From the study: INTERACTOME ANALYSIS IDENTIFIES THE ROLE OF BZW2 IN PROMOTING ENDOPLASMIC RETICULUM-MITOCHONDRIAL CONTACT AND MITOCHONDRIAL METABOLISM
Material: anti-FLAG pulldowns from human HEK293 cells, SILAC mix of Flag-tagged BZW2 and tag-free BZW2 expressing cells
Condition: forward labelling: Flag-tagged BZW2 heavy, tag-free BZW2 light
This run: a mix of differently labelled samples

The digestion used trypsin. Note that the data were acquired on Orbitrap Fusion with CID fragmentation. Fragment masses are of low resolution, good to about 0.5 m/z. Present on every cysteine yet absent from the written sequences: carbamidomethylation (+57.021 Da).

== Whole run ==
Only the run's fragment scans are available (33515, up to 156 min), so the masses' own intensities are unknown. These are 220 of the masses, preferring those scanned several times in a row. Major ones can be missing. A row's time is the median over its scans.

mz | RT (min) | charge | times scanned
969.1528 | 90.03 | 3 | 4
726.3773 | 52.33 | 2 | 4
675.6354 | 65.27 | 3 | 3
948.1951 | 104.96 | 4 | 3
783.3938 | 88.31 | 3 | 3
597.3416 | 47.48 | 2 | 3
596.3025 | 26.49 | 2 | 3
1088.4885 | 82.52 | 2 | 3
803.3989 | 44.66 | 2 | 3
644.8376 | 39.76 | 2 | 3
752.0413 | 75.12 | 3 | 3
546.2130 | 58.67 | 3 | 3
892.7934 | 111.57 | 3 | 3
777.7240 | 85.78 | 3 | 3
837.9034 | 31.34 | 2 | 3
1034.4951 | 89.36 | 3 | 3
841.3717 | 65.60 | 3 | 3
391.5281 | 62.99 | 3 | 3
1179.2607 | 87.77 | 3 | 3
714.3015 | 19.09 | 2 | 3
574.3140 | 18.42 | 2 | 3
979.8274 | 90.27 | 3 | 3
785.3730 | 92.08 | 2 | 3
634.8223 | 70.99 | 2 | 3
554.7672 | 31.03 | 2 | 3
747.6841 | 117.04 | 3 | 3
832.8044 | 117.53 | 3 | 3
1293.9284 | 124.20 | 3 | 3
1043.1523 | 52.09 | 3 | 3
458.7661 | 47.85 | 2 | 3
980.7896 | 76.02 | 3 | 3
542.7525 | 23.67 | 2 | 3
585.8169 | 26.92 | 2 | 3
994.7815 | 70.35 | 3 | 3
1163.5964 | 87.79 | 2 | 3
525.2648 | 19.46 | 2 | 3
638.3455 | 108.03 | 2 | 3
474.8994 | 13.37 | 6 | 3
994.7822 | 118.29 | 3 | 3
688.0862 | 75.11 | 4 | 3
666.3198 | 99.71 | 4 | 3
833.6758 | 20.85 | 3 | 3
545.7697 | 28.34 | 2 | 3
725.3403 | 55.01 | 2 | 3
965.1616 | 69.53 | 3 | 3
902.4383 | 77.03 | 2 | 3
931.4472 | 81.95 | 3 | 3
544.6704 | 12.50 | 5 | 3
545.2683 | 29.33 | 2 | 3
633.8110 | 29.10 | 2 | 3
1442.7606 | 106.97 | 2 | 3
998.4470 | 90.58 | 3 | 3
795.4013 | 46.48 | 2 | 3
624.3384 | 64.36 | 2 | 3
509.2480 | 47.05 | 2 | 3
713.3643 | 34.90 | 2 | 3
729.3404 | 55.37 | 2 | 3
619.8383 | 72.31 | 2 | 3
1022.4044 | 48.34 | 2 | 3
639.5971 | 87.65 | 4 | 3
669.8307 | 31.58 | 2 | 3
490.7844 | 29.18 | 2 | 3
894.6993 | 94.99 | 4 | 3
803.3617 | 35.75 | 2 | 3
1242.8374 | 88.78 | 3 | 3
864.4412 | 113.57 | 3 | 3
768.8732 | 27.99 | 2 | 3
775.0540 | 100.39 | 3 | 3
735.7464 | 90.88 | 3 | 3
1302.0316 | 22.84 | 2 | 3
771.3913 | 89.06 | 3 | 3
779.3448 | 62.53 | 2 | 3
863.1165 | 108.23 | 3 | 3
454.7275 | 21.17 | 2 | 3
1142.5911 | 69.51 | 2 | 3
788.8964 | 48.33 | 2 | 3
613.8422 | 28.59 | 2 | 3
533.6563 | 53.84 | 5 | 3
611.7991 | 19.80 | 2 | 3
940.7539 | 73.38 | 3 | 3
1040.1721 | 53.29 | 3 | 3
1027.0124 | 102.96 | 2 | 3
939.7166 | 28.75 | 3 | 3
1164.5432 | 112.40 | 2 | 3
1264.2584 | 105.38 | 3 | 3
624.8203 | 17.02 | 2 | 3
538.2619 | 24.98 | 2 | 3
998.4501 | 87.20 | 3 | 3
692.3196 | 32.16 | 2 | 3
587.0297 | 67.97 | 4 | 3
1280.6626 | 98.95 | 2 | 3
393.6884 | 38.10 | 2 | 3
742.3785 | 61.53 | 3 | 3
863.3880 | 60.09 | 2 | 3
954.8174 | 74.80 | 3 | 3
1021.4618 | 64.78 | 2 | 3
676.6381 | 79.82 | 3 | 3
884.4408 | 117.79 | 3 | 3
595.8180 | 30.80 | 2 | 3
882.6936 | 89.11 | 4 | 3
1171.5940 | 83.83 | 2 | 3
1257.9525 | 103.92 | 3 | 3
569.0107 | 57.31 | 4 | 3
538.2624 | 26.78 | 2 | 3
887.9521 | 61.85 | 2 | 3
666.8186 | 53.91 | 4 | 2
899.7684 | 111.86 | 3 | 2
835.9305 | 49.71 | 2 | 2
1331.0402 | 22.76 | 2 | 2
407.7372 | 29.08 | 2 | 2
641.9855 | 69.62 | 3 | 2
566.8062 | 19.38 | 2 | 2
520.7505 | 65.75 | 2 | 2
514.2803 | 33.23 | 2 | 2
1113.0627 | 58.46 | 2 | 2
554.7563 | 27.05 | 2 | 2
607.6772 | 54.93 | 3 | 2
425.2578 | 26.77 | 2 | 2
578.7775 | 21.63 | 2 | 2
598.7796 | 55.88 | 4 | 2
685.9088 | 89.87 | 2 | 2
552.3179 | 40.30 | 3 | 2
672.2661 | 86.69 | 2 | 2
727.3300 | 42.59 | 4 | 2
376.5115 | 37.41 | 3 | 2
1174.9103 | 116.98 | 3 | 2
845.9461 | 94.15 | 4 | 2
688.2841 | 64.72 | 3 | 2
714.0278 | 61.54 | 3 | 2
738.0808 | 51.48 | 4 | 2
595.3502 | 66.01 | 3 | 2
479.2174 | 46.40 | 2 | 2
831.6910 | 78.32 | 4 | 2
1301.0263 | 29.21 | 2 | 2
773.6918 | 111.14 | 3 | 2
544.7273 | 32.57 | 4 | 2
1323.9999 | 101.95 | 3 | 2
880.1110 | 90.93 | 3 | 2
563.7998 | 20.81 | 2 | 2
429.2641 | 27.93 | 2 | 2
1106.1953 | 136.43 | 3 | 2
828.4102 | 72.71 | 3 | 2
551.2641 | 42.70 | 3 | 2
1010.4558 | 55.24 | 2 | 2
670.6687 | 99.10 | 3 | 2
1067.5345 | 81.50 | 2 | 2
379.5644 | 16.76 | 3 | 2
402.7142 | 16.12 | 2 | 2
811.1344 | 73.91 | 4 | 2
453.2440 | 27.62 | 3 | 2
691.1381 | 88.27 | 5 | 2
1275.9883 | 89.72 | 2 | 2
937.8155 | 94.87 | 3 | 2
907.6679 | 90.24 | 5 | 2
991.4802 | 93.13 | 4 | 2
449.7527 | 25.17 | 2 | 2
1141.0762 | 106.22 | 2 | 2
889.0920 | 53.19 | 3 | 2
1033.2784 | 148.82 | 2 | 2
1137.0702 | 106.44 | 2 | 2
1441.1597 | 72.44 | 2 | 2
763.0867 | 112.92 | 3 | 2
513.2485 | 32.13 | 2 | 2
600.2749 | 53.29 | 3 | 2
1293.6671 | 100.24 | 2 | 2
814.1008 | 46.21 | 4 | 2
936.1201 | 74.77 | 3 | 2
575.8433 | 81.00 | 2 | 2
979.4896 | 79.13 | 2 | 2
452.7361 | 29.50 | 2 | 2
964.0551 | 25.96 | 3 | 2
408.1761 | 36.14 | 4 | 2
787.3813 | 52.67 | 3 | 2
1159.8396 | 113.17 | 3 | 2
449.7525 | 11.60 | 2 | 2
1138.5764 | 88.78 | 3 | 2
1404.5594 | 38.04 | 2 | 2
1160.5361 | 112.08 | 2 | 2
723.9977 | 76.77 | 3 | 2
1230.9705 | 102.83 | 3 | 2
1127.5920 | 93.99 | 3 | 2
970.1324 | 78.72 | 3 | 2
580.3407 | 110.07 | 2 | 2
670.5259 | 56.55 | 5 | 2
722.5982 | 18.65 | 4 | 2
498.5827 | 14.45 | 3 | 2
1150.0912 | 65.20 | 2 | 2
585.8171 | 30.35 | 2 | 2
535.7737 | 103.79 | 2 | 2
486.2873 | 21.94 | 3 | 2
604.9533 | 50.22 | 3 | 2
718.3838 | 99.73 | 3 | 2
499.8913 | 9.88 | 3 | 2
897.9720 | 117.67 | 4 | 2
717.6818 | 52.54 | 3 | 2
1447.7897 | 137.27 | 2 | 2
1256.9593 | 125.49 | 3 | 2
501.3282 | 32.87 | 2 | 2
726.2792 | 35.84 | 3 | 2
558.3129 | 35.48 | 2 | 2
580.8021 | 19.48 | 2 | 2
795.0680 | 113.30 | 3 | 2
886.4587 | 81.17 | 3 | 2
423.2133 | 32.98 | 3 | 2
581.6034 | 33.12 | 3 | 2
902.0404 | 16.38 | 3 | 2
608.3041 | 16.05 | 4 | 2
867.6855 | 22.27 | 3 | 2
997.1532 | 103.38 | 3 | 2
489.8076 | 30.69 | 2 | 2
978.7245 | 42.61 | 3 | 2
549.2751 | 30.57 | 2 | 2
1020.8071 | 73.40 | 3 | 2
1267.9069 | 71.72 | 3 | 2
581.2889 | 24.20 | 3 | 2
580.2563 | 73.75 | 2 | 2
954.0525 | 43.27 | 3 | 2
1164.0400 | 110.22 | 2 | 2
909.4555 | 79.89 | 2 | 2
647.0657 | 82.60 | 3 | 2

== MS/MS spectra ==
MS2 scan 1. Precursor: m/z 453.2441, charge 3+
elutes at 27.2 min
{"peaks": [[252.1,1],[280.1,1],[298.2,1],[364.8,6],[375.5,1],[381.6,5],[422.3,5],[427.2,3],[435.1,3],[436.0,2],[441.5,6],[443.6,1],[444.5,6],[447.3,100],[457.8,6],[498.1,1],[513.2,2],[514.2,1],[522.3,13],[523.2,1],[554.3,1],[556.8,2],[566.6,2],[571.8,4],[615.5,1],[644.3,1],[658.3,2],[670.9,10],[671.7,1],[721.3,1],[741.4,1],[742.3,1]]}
Peptide matches:
1) QSVEADINGLRR 0.99
From: Keratin, type I cytoskeletal 10 (KRT10, P13645) (or a close relative), a common contaminant
What each peak is: 447.3: precursor-H2O³⁺ | 522.3: y9²⁺ | 364.8: y6²⁺ | 422.3: y7²⁺ | 381.6: y10³⁺ | 571.8: y10²⁺

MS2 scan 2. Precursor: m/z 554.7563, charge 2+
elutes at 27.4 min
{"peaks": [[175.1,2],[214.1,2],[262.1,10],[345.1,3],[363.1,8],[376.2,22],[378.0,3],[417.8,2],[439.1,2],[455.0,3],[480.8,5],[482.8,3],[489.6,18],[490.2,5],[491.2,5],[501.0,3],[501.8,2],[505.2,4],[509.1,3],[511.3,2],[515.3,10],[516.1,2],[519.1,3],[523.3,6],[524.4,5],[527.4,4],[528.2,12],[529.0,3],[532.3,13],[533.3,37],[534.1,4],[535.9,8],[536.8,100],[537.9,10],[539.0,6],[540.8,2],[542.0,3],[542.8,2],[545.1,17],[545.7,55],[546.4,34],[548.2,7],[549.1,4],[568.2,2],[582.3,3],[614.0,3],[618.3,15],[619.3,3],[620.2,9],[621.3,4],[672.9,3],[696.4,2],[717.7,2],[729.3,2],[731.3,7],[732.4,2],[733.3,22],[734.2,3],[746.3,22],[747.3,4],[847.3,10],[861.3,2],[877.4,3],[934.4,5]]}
Peptide matches:
1) (+43.01)-STMQELNSR 0.85
From: Keratin, type I cytoskeletal 9 (KRT9, P35527) (or a close relative), a common contaminant
What each peak is: 545.7: precursor-H2O²⁺ | 376.2: y3 | 746.3: y6 | 733.3: b6 | 489.6: y8²⁺ | 618.3: y5 | 847.3: b7 | 262.1: y2 | 620.2: b5 | 363.1: b3 | 491.2: b4 | 934.4: b8 | 621.3: b5 M+1 | 747.3: y6 M+1 | 619.3: y5 M+1 | 734.2: b6 M+1 | 877.4: y7 | 345.1: b3-H2O | 729.3: y6-NH3 | 175.1: y1 | 214.1: b2-H2O

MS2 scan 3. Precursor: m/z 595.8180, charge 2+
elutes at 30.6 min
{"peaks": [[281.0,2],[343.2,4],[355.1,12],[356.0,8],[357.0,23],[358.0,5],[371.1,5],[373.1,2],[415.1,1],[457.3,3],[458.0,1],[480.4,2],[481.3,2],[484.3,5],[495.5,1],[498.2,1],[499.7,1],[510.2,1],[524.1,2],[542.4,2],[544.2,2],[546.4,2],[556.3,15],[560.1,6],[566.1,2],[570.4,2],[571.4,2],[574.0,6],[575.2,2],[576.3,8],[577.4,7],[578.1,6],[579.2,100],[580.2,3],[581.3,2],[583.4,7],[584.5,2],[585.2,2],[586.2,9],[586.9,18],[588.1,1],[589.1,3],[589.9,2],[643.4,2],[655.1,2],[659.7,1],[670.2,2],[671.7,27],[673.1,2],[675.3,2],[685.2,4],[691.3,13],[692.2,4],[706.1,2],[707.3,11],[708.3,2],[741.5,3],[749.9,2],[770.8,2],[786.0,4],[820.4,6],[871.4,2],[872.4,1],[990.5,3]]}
Peptide matches:
1) ISGLIYEETR(+10.01) 0.70
From: Histone H4 (H4C1, P62805), if the peptide is right
What each peak is: 586.9: precursor-H2O²⁺ | 707.3: y5 | 820.4: y6 | 484.3: b5 | 371.1: b4 | 343.2: a4 | 990.5: y8 | 708.3: y5 M+1

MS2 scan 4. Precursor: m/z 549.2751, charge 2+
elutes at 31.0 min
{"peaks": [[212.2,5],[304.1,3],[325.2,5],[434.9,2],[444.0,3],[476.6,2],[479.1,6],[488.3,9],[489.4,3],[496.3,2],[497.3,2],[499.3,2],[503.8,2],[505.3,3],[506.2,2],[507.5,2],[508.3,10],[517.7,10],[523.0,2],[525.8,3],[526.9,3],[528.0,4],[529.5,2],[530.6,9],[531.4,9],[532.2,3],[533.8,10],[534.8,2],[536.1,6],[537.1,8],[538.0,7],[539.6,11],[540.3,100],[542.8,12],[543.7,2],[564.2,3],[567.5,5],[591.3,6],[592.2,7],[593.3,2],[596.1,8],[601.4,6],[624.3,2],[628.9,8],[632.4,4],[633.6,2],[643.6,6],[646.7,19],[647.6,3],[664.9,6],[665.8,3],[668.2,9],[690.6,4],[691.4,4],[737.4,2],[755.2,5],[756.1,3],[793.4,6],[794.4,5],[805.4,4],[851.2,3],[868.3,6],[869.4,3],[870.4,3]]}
Peptide matches:
1) EYGM(+15.99)IYLGK(+8.01) 0.99
From: Staphylococcal nuclease domain-containing protein 1 (SND1, Q7KZF4)
What each peak is: 540.3: precursor-H2O²⁺ | 488.3: y4 | 592.2: b5-H2O | 479.1: b4-H2O | 601.4: y5 | 868.3: b7-H2O | 212.2: y2 | 325.2: y3 | 805.4: y7 | 869.4: b7-H2O M+1 | 489.4: y4 M+1 | 497.3: b4

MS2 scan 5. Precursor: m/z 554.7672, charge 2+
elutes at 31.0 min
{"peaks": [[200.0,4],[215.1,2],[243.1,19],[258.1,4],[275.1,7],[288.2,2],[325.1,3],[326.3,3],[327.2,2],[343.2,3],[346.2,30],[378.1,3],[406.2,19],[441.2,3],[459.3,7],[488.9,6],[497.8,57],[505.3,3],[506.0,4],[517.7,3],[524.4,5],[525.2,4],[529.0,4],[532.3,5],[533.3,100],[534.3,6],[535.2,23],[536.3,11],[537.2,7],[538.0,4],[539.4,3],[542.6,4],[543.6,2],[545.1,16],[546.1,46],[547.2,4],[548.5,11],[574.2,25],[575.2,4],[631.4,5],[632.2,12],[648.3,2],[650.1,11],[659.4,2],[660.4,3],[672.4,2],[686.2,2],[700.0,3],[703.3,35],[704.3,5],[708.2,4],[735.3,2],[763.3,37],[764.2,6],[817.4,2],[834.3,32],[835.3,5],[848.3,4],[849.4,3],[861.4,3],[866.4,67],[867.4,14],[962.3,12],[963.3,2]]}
Peptide matches:
1) (+43.01)-AQYEDIAQK 0.90
From: Keratin, type II cytoskeletal 1 (KRT1, P04264) (or a close relative), a common contaminant
What each peak is: 866.4: y7 | 497.8: y8²⁺ | 546.1: precursor-H2O²⁺ | 763.3: b6 | 703.3: y6 | 834.3: b7 | 346.2: y3 | 574.2: y5 | 535.2: b4 | 243.1: b2 | 406.2: b3 | 867.4: y7 M+1 | 962.3: b8 | 632.2: b5-H2O | 650.1: b5 | 536.3: b4 M+1 | 275.1: y2 | 459.3: y4 | 764.2: b6 M+1 | 704.3: y6 M+1 | 835.3: b7 M+1 | 258.1: y2-NH3 | 575.2: y5 M+1 | 378.1: a3 | 441.2: y4-H2O | 735.3: a6 | 963.3: b8 M+1 | 215.1: a2 | 686.2: y6-NH3

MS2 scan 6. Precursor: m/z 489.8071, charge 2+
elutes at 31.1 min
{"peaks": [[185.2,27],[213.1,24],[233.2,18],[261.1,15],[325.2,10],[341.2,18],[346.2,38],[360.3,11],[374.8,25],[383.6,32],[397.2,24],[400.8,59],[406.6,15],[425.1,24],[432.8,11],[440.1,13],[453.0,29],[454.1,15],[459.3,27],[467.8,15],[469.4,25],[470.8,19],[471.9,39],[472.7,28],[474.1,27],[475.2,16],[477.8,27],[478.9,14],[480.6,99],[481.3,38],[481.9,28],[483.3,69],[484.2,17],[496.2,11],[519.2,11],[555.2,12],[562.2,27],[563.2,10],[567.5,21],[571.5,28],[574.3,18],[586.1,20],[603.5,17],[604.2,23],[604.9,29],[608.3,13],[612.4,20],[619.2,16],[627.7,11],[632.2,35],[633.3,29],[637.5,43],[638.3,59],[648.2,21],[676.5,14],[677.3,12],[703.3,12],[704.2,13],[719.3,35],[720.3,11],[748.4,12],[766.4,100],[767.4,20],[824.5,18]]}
Peptide matches:
1) VLQALEGLK(+8.01) 0.99
From: Small ribosomal subunit protein eS19 (RPS19, P39019)
What each peak is: 766.4: y7 | 480.6: precursor-H2O²⁺ | 638.3: y6 | 383.6: y7²⁺ | 185.2: a2 | 213.1: b2 | 567.5: y5 | 767.4: y7 M+1 | 824.5: b8 | 341.2: b3 | 325.2: y3

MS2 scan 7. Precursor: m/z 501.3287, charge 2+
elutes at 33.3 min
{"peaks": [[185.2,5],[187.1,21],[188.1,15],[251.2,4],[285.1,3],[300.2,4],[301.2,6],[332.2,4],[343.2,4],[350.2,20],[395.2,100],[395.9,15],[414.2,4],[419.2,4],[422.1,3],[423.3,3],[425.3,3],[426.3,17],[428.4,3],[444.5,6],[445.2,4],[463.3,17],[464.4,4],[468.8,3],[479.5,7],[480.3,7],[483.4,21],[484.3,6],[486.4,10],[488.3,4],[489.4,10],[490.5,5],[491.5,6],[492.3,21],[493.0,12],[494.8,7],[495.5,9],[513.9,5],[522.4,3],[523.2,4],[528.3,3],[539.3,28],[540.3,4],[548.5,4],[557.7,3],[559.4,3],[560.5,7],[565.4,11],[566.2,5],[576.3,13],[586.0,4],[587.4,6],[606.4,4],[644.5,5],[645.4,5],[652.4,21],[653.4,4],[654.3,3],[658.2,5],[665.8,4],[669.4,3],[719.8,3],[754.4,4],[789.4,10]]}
Peptide matches:
1) LVHIIGALR(+10.01) 0.99
From: Transmembrane protein 43 (TMEM43, Q9BTV4)
What each peak is: 395.2: y7²⁺ | 539.3: y5 | 652.4: y6 | 492.3: precursor-H2O²⁺ | 350.2: b3 | 426.3: y4 | 463.3: b4 | 576.3: b5 | 789.4: y7 | 540.3: y5 M+1 | 445.2: b4-H2O | 653.4: y6 M+1 | 332.2: b3-H2O | 464.4: b4 M+1

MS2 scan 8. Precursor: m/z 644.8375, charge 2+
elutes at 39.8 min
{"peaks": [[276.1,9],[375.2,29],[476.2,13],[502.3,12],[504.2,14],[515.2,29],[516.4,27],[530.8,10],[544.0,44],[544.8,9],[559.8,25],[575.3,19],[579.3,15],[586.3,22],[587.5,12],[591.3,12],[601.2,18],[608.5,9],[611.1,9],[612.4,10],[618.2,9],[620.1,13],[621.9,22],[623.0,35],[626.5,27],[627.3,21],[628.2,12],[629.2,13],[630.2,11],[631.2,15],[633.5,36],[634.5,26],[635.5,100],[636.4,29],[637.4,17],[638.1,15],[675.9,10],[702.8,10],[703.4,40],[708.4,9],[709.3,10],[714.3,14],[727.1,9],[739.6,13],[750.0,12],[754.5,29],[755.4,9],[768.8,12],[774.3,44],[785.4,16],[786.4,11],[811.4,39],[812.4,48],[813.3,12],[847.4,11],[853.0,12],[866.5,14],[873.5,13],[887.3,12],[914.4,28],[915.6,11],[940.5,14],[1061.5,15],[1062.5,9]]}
Peptide matches:
1) GLCAIAQAESLR 0.99
From: Small ribosomal subunit protein uS3 (RPS3, P23396)
What each peak is: 635.5: precursor-H2O²⁺ | 774.3: y7 | 703.4: y6 | 375.2: y3 | 515.2: b5 | 914.4: b9 | 559.8: y10²⁺ | 586.3: b6 | 575.3: y5 | 785.4: b8 | 504.2: y4 | 714.3: b7 | 940.5: y9-H2O | 887.3: y8 | 915.6: b9 M+1

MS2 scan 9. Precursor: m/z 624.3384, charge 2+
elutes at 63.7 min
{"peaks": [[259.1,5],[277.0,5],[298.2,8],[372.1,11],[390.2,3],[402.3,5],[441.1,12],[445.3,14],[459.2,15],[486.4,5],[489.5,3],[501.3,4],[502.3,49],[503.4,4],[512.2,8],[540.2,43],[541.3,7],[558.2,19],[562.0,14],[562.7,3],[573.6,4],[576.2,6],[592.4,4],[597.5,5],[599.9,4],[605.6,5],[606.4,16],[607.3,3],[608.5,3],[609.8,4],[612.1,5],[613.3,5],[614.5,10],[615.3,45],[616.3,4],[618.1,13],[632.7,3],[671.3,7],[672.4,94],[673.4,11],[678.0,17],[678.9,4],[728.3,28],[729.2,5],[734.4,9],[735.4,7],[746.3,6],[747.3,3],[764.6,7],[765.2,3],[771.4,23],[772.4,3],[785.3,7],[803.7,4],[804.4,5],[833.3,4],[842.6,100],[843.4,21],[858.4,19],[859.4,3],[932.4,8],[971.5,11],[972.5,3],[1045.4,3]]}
Peptide matches:
1) EM(+15.99)LSVGLGFLR(+10.01) 0.99
From: Protein LYRIC (MTDH, Q86UE4)
What each peak is: 672.4: y6 | 502.3: y4 | 728.3: b7-H2O | 771.4: y7 | 858.4: y8 | 558.2: b5-H2O | 459.2: b4-H2O | 445.3: y3 | 673.4: y6 M+1 | 372.1: b3-H2O | 971.5: y9 | 298.2: y2 | 932.4: b9-H2O | 785.3: b8-H2O | 576.2: b5 | 746.3: b7 | 729.2: b7-H2O M+1 | 259.1: b2-H2O | 277.0: b2 | 503.4: y4 M+1 | 772.4: y7 M+1 | 859.4: y8 M+1 | 1045.4: b10-H2O | 747.3: b7 M+1 | 972.5: y9 M+1 | 390.2: b3

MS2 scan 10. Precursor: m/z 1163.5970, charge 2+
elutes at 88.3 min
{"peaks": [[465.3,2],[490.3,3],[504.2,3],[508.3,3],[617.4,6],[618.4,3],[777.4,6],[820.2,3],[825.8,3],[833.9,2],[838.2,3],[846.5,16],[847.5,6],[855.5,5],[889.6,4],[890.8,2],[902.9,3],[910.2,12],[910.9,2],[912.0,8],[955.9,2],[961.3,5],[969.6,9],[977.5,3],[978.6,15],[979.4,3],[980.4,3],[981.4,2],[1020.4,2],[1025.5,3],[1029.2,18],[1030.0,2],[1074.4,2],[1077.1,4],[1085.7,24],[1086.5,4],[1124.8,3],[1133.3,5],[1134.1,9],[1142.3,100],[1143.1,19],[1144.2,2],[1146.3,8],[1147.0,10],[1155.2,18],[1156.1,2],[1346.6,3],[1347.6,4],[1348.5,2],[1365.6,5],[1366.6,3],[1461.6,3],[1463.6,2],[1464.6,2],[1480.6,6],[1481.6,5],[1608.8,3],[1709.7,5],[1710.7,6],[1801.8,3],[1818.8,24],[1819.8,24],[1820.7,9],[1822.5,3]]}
Peptide matches:
1) (+43.01)-IITHPNFNGNTLDNDIMLIK 0.80
From: Trypsin (P00761, Sus scrofa), a common contaminant, if the peptide is right
What each peak is: 1819.8: y16 M+1 | 1818.8: y16 | 1085.7: y19²⁺ | 1029.2: y18²⁺ | 846.5: y7 | 978.6: y17²⁺ | 910.2: y16²⁺ | 969.6: y17-H2O²⁺ | 847.5: y7 M+1 | 617.4: y5 | 1480.6: b13 | 1710.7: b15 M+1 | 1365.6: b12 | 961.3: y8 | 1481.6: b13 M+1 | 1709.7: b15 | 1347.6: b12-H2O | 490.3: b4-H2O | 980.4: b8 | 504.2: y4 | 1801.8: y16-NH3 | 1366.6: b12 M+1 | 508.3: b4 | 618.4: y5 M+1 | 1346.6: y12 | 1074.4: y9 | 1020.4: b9-NH3 | 1464.6: b13-NH3 M+1 | 1463.6: b13-NH3 | 981.4: b8 M+1

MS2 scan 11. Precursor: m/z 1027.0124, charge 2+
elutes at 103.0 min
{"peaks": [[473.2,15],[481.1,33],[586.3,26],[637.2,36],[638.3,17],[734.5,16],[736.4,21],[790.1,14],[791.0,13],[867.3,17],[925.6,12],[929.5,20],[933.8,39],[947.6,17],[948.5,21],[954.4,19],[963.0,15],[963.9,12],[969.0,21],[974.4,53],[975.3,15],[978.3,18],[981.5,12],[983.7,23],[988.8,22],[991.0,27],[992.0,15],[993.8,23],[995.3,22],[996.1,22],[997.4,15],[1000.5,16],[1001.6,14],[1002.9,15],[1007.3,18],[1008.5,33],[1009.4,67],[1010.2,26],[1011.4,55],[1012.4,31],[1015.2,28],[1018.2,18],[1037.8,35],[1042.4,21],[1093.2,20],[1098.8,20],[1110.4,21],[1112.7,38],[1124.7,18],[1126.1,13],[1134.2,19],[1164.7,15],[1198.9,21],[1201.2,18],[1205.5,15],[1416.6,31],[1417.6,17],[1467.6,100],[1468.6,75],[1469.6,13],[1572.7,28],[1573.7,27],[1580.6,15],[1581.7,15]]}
Peptide matches:
1) DMIILPEMVGSMVGVYNGK 0.99
From: Small ribosomal subunit protein uS19 (RPS15, P62841)
What each peak is: 1467.6: y14 | 1468.6: y14 M+1 | 1011.4: y10 | 637.2: y6 | 481.1: y4 | 1416.6: b13 | 1012.4: y10 M+1 | 1572.7: b15 | 1573.7: b15 M+1 | 586.3: b5 | 1042.4: b9 | 736.4: y7 | 1110.4: y11 | 954.4: y9 | 1018.2: precursor-H2O²⁺ | 1417.6: b13 M+1 | 867.3: y8 | 638.3: y6 M+1 | 734.5: y14²⁺ | 1581.7: y15 M+1 | 1580.6: y15 | 473.2: b4

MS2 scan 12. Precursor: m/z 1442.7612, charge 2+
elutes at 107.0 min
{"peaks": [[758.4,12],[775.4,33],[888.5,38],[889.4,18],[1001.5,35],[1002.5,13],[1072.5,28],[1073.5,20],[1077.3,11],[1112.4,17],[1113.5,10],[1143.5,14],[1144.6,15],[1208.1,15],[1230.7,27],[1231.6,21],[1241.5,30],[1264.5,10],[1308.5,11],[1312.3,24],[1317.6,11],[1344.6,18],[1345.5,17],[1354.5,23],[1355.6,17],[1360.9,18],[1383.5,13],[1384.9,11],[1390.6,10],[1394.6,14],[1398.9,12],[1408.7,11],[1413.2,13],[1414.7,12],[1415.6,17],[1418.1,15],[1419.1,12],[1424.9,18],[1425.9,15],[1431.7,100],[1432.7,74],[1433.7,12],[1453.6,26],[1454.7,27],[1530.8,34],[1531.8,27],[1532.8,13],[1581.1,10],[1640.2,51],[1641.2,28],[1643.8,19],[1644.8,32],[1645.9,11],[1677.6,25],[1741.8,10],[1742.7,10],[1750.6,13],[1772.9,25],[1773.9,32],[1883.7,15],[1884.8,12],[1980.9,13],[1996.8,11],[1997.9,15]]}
Peptide matches:
1) DELILEGNDIELVSNSAALIQQATTVK 0.99
From: Large ribosomal subunit protein uL6 (RPL9, P32969)
What each peak is: 1431.7: y14 | 1432.7: y14 M+1 | 888.5: y8 | 1001.5: y9 | 1530.8: y15 | 775.4: y7 | 1773.9: y17 M+1 | 1241.5: b11 | 1072.5: y10 | 1230.7: y12 | 1454.7: b13 M+1 | 1531.8: y15 M+1 | 1453.6: b13 | 1772.9: y17 | 1354.5: b12 | 1231.6: y12 M+1 | 1073.5: y10 M+1 | 1643.8: y16 | 1344.6: y13 | 889.4: y8 M+1 | 1112.4: b10 | 1355.6: b12 M+1 | 1345.5: y13 M+1 | 1997.9: b19 M+1 | 1143.5: y11 | 1002.5: y9 M+1 | 1414.7: y14-NH3 | 1996.8: b19 | 1742.7: b16 M+1 | 1741.8: b16 | 1113.5: b10 M+1

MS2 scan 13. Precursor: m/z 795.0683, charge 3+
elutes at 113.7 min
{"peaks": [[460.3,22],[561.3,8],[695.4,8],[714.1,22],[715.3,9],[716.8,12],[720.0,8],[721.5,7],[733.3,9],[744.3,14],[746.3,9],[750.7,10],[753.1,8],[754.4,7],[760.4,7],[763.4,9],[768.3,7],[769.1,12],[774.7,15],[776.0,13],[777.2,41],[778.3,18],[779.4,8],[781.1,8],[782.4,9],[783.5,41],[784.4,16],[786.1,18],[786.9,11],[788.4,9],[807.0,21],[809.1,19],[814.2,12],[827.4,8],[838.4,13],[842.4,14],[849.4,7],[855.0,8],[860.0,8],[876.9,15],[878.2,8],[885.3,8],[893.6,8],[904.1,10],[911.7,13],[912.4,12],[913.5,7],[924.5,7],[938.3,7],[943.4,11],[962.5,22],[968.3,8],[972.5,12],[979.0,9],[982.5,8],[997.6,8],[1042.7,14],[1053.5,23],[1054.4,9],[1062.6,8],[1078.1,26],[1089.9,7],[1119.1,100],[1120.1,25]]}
Peptide matches:
1) DLAEEGVLEEAEFYNITSLIK 0.90
From: BTB/POZ domain-containing protein KCTD5 (KCTD5, Q9NXV2)
What each peak is: 1119.1: b20²⁺ | 1078.1: y19²⁺ | 962.5: b17²⁺ | 460.3: y4 | 1042.7: y18²⁺ | 716.8: b13²⁺ | 788.4: y7 | 1062.6: b19²⁺ | 827.4: b8 | 561.3: y5 | 938.3: b9-H2O

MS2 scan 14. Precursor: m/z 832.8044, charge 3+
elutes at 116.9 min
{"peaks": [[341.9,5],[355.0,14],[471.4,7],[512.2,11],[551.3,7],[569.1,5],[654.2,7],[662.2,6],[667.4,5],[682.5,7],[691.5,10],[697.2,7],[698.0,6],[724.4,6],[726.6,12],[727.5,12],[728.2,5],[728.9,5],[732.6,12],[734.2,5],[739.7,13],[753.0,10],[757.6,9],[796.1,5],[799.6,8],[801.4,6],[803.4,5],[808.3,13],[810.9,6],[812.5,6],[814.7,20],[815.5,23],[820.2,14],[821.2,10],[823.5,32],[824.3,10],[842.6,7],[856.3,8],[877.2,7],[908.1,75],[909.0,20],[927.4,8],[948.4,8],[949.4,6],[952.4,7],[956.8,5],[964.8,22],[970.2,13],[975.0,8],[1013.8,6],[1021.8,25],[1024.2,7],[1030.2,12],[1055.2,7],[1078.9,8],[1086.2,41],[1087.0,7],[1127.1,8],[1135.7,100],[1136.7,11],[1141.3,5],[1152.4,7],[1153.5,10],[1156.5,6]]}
Peptide matches:
1) IIVENLFYPVTLDVLHQIFSK(+8.01) 0.85
From: Polypyrimidine tract-binding protein 1 (PTBP1, P26599)
What each peak is: 1135.7: y19²⁺ | 908.1: y15²⁺ | 1086.2: y18²⁺ | 1021.8: y17²⁺ | 964.8: y16²⁺ | 753.0: y13²⁺ | 757.6: y19³⁺ | 682.5: b6 | 812.5: b7-NH3

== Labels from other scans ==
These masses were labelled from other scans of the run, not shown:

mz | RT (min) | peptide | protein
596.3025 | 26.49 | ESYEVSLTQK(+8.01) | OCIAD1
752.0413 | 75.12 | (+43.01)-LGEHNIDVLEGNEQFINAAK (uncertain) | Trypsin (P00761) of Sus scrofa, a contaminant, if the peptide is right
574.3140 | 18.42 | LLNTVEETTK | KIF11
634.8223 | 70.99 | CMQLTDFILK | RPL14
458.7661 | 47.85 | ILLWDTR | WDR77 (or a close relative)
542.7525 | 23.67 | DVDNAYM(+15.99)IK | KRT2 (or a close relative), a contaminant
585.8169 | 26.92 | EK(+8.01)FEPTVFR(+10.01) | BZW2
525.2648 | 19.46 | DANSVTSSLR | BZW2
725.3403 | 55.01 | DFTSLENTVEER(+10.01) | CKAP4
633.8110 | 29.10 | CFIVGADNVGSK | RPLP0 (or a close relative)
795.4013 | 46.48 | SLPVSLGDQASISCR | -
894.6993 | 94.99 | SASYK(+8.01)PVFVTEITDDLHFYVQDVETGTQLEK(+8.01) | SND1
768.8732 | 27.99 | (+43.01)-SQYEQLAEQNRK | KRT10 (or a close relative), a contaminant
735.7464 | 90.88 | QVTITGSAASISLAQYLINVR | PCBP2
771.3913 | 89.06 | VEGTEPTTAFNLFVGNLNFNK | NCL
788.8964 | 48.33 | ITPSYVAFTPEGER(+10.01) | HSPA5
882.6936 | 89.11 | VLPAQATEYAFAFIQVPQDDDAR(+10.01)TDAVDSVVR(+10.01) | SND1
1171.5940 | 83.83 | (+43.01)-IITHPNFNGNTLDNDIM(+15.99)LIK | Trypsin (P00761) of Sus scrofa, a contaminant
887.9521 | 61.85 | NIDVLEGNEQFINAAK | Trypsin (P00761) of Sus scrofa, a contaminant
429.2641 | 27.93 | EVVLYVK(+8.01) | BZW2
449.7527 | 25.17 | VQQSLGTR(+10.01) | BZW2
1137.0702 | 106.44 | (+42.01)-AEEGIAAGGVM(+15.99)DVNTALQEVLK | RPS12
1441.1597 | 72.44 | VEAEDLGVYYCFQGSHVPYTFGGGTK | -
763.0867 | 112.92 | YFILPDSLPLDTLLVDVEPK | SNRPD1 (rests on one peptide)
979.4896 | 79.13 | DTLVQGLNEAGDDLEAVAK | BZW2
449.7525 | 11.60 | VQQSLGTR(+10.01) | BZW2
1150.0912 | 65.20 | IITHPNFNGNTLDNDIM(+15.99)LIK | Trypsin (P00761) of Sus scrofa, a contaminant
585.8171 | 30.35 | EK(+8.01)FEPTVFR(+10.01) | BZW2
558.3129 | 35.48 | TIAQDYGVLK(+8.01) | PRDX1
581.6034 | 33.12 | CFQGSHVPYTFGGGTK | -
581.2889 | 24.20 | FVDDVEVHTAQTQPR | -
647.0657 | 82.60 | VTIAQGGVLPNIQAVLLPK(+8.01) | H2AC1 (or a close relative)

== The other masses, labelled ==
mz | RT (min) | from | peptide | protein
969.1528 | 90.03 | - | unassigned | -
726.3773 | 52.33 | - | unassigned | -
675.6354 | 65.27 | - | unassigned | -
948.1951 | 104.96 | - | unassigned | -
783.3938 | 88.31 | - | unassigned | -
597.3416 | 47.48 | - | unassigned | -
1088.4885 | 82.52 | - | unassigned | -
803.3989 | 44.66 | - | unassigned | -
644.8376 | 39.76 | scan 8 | GLCAIAQAESLR | RPS3
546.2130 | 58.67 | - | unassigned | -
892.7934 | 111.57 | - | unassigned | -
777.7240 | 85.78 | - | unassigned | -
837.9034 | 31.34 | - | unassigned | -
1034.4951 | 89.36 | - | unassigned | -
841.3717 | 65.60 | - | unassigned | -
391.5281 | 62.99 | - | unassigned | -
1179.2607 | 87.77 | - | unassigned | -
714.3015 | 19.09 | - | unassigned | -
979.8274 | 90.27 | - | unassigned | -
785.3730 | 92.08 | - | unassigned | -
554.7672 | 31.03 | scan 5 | (+43.01)-AQYEDIAQK | KRT1 (or a close relative), a contaminant
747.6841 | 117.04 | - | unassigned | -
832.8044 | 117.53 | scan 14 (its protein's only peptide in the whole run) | IIVENLFYPVTLDVLHQIFSK(+8.01) | PTBP1 (rests on one peptide)
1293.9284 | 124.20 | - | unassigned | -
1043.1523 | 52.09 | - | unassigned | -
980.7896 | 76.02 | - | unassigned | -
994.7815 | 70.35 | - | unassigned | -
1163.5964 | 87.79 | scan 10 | (+43.01)-IITHPNFNGNTLDNDIMLIK (uncertain) | Trypsin (P00761) of Sus scrofa, a contaminant, if the peptide is right
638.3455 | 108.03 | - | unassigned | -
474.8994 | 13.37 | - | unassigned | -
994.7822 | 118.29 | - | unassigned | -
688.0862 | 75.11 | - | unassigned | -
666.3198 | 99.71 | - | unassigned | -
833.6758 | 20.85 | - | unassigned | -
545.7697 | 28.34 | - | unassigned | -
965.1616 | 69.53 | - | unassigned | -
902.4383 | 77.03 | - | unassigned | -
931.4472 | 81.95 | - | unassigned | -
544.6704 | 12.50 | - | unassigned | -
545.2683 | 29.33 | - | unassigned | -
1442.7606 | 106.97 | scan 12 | DELILEGNDIELVSNSAALIQQATTVK | RPL9
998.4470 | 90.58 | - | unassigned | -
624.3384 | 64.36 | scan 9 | EM(+15.99)LSVGLGFLR(+10.01) | MTDH
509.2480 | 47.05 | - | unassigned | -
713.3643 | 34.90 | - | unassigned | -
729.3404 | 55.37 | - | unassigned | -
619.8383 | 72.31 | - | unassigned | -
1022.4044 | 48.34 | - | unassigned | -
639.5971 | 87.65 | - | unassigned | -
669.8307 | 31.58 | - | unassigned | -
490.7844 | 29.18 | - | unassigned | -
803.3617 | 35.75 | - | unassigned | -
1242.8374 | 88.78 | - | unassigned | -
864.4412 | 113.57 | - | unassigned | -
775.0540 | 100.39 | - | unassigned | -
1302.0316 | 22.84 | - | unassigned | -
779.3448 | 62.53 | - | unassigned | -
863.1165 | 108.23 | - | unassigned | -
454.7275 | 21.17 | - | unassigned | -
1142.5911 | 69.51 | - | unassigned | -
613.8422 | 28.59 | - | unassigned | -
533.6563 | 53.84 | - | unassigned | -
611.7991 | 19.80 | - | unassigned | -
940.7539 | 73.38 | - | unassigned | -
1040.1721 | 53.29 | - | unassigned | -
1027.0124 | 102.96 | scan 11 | DMIILPEMVGSMVGVYNGK | RPS15
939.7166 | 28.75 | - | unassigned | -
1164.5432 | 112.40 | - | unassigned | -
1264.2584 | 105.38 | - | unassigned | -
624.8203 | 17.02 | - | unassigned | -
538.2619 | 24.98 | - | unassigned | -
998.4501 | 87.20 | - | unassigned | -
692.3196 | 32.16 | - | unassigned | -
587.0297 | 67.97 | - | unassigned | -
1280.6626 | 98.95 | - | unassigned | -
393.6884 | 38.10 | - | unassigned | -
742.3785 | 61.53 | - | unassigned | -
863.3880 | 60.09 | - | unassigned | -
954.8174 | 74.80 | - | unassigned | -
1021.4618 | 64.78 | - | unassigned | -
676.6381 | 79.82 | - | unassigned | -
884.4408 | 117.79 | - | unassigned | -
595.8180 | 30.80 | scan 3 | ISGLIYEETR(+10.01) (uncertain) | H4C1, if the peptide is right
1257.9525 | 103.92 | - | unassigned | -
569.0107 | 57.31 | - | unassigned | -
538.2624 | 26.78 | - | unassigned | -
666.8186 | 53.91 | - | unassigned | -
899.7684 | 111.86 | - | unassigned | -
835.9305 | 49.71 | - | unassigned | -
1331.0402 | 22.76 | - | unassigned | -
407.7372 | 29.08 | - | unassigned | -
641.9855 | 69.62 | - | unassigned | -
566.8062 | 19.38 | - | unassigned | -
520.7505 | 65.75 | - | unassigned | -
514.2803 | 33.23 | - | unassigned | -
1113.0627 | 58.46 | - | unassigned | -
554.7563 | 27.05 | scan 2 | (+43.01)-STMQELNSR | KRT9 (or a close relative), a contaminant
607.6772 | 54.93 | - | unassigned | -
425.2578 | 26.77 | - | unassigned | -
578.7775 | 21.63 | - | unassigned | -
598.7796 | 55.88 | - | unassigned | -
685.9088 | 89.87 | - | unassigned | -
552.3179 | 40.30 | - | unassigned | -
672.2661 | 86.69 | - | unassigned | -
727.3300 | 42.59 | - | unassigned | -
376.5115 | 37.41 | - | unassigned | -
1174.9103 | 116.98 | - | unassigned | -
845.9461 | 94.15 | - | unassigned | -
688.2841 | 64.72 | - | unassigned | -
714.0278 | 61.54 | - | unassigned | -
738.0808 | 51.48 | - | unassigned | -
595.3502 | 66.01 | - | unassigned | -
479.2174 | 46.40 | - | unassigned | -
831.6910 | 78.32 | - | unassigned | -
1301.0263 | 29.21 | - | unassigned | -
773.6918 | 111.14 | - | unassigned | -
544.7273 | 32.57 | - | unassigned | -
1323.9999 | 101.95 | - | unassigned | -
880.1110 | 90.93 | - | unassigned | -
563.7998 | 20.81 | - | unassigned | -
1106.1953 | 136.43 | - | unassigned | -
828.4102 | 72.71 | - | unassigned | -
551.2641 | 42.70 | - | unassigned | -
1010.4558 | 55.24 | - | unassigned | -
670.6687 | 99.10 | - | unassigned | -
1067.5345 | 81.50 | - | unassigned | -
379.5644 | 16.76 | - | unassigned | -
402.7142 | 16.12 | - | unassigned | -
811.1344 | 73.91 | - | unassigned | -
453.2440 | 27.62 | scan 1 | QSVEADINGLRR | KRT10 (or a close relative), a contaminant
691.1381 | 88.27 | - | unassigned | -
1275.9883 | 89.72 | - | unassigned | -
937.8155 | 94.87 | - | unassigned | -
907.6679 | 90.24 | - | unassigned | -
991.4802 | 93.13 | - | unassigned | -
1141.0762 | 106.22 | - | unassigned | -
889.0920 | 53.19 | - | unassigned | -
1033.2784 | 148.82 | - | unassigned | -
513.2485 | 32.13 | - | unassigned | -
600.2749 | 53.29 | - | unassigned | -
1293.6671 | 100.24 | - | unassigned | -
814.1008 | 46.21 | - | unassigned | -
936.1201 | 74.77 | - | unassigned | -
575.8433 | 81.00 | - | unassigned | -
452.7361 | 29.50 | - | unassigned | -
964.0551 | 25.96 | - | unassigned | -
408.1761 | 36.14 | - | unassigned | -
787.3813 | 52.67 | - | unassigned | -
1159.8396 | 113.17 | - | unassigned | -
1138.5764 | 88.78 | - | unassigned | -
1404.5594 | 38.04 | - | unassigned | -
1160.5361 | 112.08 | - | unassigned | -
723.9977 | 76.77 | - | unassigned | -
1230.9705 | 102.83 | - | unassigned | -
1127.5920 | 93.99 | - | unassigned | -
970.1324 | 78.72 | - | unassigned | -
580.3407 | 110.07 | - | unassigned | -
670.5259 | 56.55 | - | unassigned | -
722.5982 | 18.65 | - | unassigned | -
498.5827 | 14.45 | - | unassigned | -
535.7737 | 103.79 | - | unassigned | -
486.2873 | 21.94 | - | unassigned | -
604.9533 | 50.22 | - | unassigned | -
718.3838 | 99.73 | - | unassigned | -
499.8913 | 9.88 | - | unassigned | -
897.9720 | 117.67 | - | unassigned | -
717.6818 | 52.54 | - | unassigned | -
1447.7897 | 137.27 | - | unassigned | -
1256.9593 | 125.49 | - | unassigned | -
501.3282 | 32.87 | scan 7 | LVHIIGALR(+10.01) | TMEM43
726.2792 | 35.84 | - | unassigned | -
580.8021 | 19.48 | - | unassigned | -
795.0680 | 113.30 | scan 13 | DLAEEGVLEEAEFYNITSLIK | KCTD5
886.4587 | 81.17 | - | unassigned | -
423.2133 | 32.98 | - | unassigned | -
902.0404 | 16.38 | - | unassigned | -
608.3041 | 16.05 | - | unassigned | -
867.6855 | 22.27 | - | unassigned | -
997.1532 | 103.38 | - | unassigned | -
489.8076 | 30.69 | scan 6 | VLQALEGLK(+8.01) | RPS19
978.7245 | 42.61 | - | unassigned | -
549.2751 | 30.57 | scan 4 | EYGM(+15.99)IYLGK(+8.01) | SND1
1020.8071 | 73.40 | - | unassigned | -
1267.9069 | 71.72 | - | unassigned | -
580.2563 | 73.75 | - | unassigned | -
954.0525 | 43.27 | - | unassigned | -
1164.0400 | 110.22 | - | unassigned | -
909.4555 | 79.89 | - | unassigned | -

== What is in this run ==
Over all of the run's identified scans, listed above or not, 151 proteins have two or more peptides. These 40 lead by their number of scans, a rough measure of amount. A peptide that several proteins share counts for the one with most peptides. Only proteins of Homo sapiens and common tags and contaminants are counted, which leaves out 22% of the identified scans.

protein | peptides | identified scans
Protein LYRIC (MTDH, Q86UE4) | 16 | 1042
Staphylococcal nuclease domain-containing protein 1 (SND1, Q7KZF4) | 25 | 725
eIF5-mimic protein 1 (BZW2, Q9Y6E2) | 45 | 531
Methylosome protein WDR77 (WDR77, Q9BQA1) | 10 | 259
Trypsin (P00761, Sus scrofa), a common contaminant | 14 | 202
Large ribosomal subunit protein eL20 (RPL18A, Q02543) | 3 | 177
Keratin, type II cytoskeletal 1 (KRT1, P04264), a common contaminant | 29 | 112
Large ribosomal subunit protein uL10 (RPLP0, P05388) | 5 | 102
Large ribosomal subunit protein P2 (RPLP2, P05387) | 4 | 99
Large ribosomal subunit protein uL14 (RPL23, P62829) | 2 | 94
Keratin, type I cytoskeletal 10 (KRT10, P13645), a common contaminant | 27 | 92
Nucleolin (NCL, P19338) | 7 | 90
Large ribosomal subunit protein eL14 (RPL14, P50914) | 2 | 78
Protein arginine N-methyltransferase 5 (PRMT5, O14744) | 23 | 77
Large ribosomal subunit protein eL15 (RPL15, P61313) | 3 | 76
Small ribosomal subunit protein eS8 (RPS8, P62241) | 5 | 71
Large ribosomal subunit protein uL3 (RPL3, P39023) | 4 | 69
Large ribosomal subunit protein uL4 (RPL4, P36578) | 7 | 68
Keratin, type I cytoskeletal 9 (KRT9, P35527), a common contaminant | 24 | 67
Small ribosomal subunit protein uS5 (RPS2, P15880) | 5 | 65
Small ribosomal subunit protein eS10 (RPS10, P46783) | 3 | 63
Heat shock 70 kDa protein 1A (HSPA1A, P0DMV8) | 21 | 61
Large ribosomal subunit protein uL1 (RPL10A, P62906) | 2 | 61
Keratin, type II cytoskeletal 2 epidermal (KRT2, P35908), a common contaminant | 23 | 59
Small ribosomal subunit protein uS12 (RPS23, P62266) | 3 | 57
Histone H4 (H4C1, P62805) | 3 | 46
Large ribosomal subunit protein uL6 (RPL9, P32969) | 4 | 44
Small ribosomal subunit protein eS17 (RPS17, P08708) | 2 | 39
Large ribosomal subunit protein uL30 (RPL7, P18124) | 6 | 38
Kinesin-like protein KIF11 (KIF11, P52732) | 24 | 35
Large ribosomal subunit protein eL18 (RPL18, Q07020) | 2 | 32
Small ribosomal subunit protein eS7 (RPS7, P62081) | 4 | 31
Transmembrane protein 43 (TMEM43, Q9BTV4) | 15 | 30
Heat shock cognate 71 kDa protein (HSPA8, P11142) | 11 | 30
Small ribosomal subunit protein uS9 (RPS16, P62249) | 3 | 30
Large ribosomal subunit protein P1 (RPLP1, P05386) | 3 | 29
Small ribosomal subunit protein eS12 (RPS12, P25398) | 3 | 29
Small ribosomal subunit protein eS6 (RPS6, P62753) | 5 | 28
Small ribosomal subunit protein uS7 (RPS5, P46782) | 4 | 28
Small ribosomal subunit protein eS4, X isoform (RPS4X, P62701) | 4 | 28